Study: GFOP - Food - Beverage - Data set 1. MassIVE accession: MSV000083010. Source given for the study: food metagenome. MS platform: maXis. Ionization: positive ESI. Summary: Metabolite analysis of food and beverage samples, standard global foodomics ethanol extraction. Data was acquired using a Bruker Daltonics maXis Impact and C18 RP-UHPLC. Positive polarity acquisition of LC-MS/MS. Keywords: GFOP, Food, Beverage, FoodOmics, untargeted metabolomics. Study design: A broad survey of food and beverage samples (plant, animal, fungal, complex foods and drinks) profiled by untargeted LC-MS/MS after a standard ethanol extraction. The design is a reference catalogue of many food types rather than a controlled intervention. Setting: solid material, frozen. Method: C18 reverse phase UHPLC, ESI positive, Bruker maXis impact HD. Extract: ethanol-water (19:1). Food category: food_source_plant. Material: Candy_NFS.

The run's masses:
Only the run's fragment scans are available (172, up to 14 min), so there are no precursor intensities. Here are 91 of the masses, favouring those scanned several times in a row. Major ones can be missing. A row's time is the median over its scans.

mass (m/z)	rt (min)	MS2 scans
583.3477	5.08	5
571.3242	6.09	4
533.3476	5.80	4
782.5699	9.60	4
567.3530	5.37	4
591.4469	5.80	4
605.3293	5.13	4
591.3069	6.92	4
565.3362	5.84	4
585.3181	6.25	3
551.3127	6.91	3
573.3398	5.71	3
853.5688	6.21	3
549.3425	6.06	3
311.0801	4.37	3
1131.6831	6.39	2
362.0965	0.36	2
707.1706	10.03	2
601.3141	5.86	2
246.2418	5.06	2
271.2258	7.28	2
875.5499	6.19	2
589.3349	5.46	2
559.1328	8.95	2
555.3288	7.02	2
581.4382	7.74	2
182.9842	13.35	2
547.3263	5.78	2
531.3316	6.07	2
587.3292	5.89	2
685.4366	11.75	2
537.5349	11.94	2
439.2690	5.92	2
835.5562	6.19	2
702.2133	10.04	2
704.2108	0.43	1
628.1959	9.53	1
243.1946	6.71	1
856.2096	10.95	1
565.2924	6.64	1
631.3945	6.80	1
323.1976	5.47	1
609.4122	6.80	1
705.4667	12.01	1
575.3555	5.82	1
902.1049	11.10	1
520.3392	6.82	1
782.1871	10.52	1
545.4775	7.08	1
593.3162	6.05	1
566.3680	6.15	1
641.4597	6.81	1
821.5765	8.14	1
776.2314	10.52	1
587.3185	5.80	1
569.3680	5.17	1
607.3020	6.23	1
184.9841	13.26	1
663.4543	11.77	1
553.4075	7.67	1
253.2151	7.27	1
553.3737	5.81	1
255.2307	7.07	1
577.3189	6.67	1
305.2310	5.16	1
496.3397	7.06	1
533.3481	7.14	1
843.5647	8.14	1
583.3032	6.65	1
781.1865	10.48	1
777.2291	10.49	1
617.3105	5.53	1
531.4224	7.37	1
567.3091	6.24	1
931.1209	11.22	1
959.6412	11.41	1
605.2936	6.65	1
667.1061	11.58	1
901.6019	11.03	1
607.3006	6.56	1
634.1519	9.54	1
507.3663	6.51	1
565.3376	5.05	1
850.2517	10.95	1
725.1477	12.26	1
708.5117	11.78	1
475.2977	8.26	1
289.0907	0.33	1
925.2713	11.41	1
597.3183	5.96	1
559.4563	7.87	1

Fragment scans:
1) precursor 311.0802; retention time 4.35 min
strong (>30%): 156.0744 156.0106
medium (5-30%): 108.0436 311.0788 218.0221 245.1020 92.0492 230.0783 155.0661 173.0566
Sulfadimethoxine, C12H14N4O4S, [M+H]+, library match (level 2). SMILES COc1cc(NS(=O)(=O)c2ccc(N)cc2)nc(OC)n1 Could also be Sulfadoxine (COc1ncnc(NS(=O)(=O)c2ccc(N)cc2)c1OC).
Peaks:
- 311.0788 C12H15N4O4S+ precursor
- 245.1020 C12H13N4O2+
- 218.0221 C6H8N3O4S+
- 156.0744 C6H10N3O2+
- 156.0106 C6H6NO2S+
- 108.0436 C6H6NO+
- 92.0492 C6H6N+

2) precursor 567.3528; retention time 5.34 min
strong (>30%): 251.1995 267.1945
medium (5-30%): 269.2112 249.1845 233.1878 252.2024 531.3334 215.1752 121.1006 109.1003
Likely formula C31H50O9 ([M+H]+, ion C31H51O9+). This ion alone may not settle the call.
Peaks:
- 267.1945 C16H27O3+
- 233.1878 C16H25O+
- 121.1006 C9H13+
- 109.1003 C8H13+

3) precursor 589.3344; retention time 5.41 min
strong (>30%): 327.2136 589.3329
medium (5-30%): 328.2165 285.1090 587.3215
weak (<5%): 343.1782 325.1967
Tentatively CC1(CO)C2CC3(C(C=O)CCC13)C(OC(=O)CCCCCCCC(O)C(O)CCCCCCO)C=C2C(=O)O or a related isomer (C31H50O9, [M+Na]+).
Peaks:
- 589.3329 C31H50NaO9+ precursor
- 327.2136 C18H31O5+
- 285.1090 C17H17O4+

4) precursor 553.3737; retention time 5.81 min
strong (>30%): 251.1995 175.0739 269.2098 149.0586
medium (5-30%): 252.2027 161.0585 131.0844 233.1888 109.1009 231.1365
Likely formula C31H52O8 ([M+H]+, ion C31H53O8+).
Peaks:
- 269.2098 C16H29O3+
- 233.1888 C16H25O+
- 231.1365 C15H19O2+
- 175.0739 C11H11O2+
- 161.0585 C10H9O2+
- 149.0586 C9H9O2+
- 131.0844 C10H11+
- 109.1009 C8H13+

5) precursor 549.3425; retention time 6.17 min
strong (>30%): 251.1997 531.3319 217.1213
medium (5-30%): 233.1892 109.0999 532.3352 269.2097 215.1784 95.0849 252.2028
Likely formula C31H48O8 ([M+H]+, ion C31H49O8+).
Peaks:
- 269.2097 C16H29O3+
- 233.1892 C16H25O+
- 217.1213 C14H17O2+
- 215.1784 C16H23+
- 109.0999 C8H13+
- 95.0849 C7H11+

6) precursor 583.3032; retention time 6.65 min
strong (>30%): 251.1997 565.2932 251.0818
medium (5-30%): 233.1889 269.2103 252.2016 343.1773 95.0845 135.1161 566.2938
Best formula C28H36F2N10O2 as [M+H]+; not identified further.
Peaks:
- 565.2932 C28H35F2N10O+
- 269.2103 C14H26FN4+
- 95.0845 C7H11+

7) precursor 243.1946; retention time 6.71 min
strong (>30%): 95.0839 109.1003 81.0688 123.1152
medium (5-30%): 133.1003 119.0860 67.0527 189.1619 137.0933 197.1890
Likely formula C14H26O3 ([M+H]+, ion C14H27O3+).
Candidates for C14H26O3 [M+H]+, with the chance of each:
- 13-keto myristic acid, CC(=O)CCCCCCCCCCCC(=O)O, p=0.11
- other, p=0.89
Peaks:
- 197.1890 C13H25O+
- 189.1619 C14H21+
- 133.1003 C10H13+
- 123.1152 C9H15+
- 109.1003 C8H13+
- 95.0839 C7H11+
- 81.0688 C6H9+
- 67.0527 C5H7+

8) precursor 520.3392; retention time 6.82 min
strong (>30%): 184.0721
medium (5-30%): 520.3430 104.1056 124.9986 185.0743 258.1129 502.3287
Level 3: LPC 18:2 | C26H50NO7P | [M+H]+. The chain is known only by its carbons and double bonds.
Peaks:
- 184.0721 C5H15NO4P+
- 124.9986 C2H6O4P+
- 104.1056 C5H14NO+

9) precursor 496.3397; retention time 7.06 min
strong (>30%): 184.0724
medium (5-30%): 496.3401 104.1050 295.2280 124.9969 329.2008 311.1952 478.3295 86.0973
Lipid: LPC 16:0 (C24H50NO7P, [M+H]+).
Peaks:
- 496.3401 C24H51NO7P+ precursor
- 311.1952 C14H32O5P+
- 184.0724 C5H15NO4P+
- 104.1050 C5H14NO+

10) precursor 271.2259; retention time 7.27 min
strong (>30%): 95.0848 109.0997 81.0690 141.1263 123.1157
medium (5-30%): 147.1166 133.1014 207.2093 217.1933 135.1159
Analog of 8-hydroxy-8-(3-octyloxiran-2-yl)octanoic acid (CCCCCCCCC1OC1C(O)CCCCCCC(=O)O); mass difference -44.0262, -C2H4O. Formula C16H30O3, [M+H]+. Treat the relationship as a lead only.
Peaks:
- 217.1933 C16H25+
- 207.2093 C15H27+
- 141.1263 C9H17O+
- 135.1159 C10H15+
- 123.1157 C9H15+
- 109.0997 C8H13+
- 95.0848 C7H11+
- 81.0690 C6H9+

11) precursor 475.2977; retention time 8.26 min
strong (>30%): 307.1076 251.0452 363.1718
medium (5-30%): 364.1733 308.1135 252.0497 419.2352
Likely formula C28H43O4P ([M+H]+, ion C28H44O4P+).
Peaks:
- 307.1076 C16H20O4P+

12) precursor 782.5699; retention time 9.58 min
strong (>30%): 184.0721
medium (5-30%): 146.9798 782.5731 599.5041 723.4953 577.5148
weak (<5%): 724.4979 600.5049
C42H82NO8P, [M+Na]+: PC 34:1 or an isomer (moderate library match). Sum composition; the individual chains are not resolved.
Peaks:
- 599.5041 C34H73NaO4P+
- 577.5148 C37H69O4+
- 146.9798 C2H5NaO4P+

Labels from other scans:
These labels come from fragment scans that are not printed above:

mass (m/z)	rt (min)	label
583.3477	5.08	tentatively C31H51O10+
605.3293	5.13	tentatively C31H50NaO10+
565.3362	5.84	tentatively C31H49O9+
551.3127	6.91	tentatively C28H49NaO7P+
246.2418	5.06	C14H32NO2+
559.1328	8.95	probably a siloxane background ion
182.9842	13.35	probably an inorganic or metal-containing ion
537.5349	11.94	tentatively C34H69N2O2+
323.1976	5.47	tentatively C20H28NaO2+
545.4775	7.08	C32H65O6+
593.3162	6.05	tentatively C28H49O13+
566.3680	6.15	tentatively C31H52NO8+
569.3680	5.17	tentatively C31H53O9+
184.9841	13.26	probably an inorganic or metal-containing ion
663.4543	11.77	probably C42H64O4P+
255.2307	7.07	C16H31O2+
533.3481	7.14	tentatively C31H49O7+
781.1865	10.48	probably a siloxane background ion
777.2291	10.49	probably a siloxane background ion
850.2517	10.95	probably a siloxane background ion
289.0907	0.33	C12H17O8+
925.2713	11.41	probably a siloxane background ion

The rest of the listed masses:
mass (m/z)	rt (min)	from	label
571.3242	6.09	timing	probably [M+Na]+ of the molecule that gives 549.3425 (C31H48O8)
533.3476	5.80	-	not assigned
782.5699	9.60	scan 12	tentatively PC 34:1 or an isomer, C42H82NO8P [M+Na]+
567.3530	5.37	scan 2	probably C31H50O9 [M+H]+
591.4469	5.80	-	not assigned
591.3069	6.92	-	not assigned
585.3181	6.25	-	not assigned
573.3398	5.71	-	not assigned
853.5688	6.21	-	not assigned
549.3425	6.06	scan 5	probably C31H48O8 [M+H]+
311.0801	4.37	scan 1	putatively Sulfadimethoxine or an isomer, C12H14N4O4S [M+H]+, often an added standard
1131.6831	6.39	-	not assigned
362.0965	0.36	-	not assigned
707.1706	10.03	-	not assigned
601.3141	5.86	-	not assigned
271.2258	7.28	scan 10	probably C16H30O3 [M+H]+
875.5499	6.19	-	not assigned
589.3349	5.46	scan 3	tentatively CC1(CO)C2CC3(C(C=O)CCC13)C(OC(=O)CCCCCCCC(O)C(O)CCCCCCO)C=C2C(=O)O or an isomer, C31H50O9 [M+Na]+
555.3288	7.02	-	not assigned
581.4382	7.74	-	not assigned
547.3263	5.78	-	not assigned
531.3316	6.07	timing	probably [M+H-H2O]+ of the molecule that gives 549.3425 (C31H48O8)
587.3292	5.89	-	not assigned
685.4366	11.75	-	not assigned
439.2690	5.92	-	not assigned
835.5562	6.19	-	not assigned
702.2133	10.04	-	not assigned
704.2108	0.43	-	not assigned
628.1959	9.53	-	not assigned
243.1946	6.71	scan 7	probably C14H26O3 [M+H]+
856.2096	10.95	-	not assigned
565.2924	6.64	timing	probably [M+H-H2O]+ of the molecule that gives 583.3032 (C28H36F2N10O2)
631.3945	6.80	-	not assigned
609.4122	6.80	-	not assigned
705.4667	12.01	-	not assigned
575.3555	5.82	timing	probably [M+Na]+ of the molecule that gives 553.3737 (C31H52O8)
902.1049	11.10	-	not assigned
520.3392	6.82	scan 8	LPC 18:2, C26H50NO7P [M+H]+
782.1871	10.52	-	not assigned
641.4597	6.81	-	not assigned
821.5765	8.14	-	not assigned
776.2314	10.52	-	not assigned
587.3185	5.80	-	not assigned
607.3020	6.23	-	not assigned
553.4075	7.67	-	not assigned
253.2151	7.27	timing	probably [M+H-H2O]+ of the molecule that gives 271.2258 (C16H30O3)
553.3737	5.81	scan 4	probably C31H52O8 [M+H]+
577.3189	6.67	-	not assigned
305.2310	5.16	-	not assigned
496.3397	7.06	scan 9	LPC 16:0, C24H50NO7P [M+H]+
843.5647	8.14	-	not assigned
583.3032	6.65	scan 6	probably C28H36F2N10O2 [M+H]+
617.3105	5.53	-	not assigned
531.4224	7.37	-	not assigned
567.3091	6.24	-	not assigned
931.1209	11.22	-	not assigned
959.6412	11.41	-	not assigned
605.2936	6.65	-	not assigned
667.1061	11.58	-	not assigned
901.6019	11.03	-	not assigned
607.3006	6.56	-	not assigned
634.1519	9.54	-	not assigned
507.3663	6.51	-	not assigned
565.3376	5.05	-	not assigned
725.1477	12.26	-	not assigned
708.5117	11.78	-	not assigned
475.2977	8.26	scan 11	probably C28H43O4P [M+H]+
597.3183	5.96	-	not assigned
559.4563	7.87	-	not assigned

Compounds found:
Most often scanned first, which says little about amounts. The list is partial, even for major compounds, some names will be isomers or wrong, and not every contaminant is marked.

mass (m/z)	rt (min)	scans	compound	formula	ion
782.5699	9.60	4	tentatively PC 34:1 or an isomer	C42H82NO8P	[M+Na]+
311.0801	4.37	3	putatively Sulfadimethoxine or an isomer, often an added standard	C12H14N4O4S	[M+H]+
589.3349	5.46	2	tentatively CC1(CO)C2CC3(C(C=O)CCC13)C(OC(=O)CCCCCCCC(O)C(O)CCCCCCO)C=C2C(=O)O or an isomer	C31H50O9	[M+Na]+
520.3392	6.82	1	LPC 18:2	C26H50NO7P	[M+H]+
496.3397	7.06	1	LPC 16:0	C24H50NO7P	[M+H]+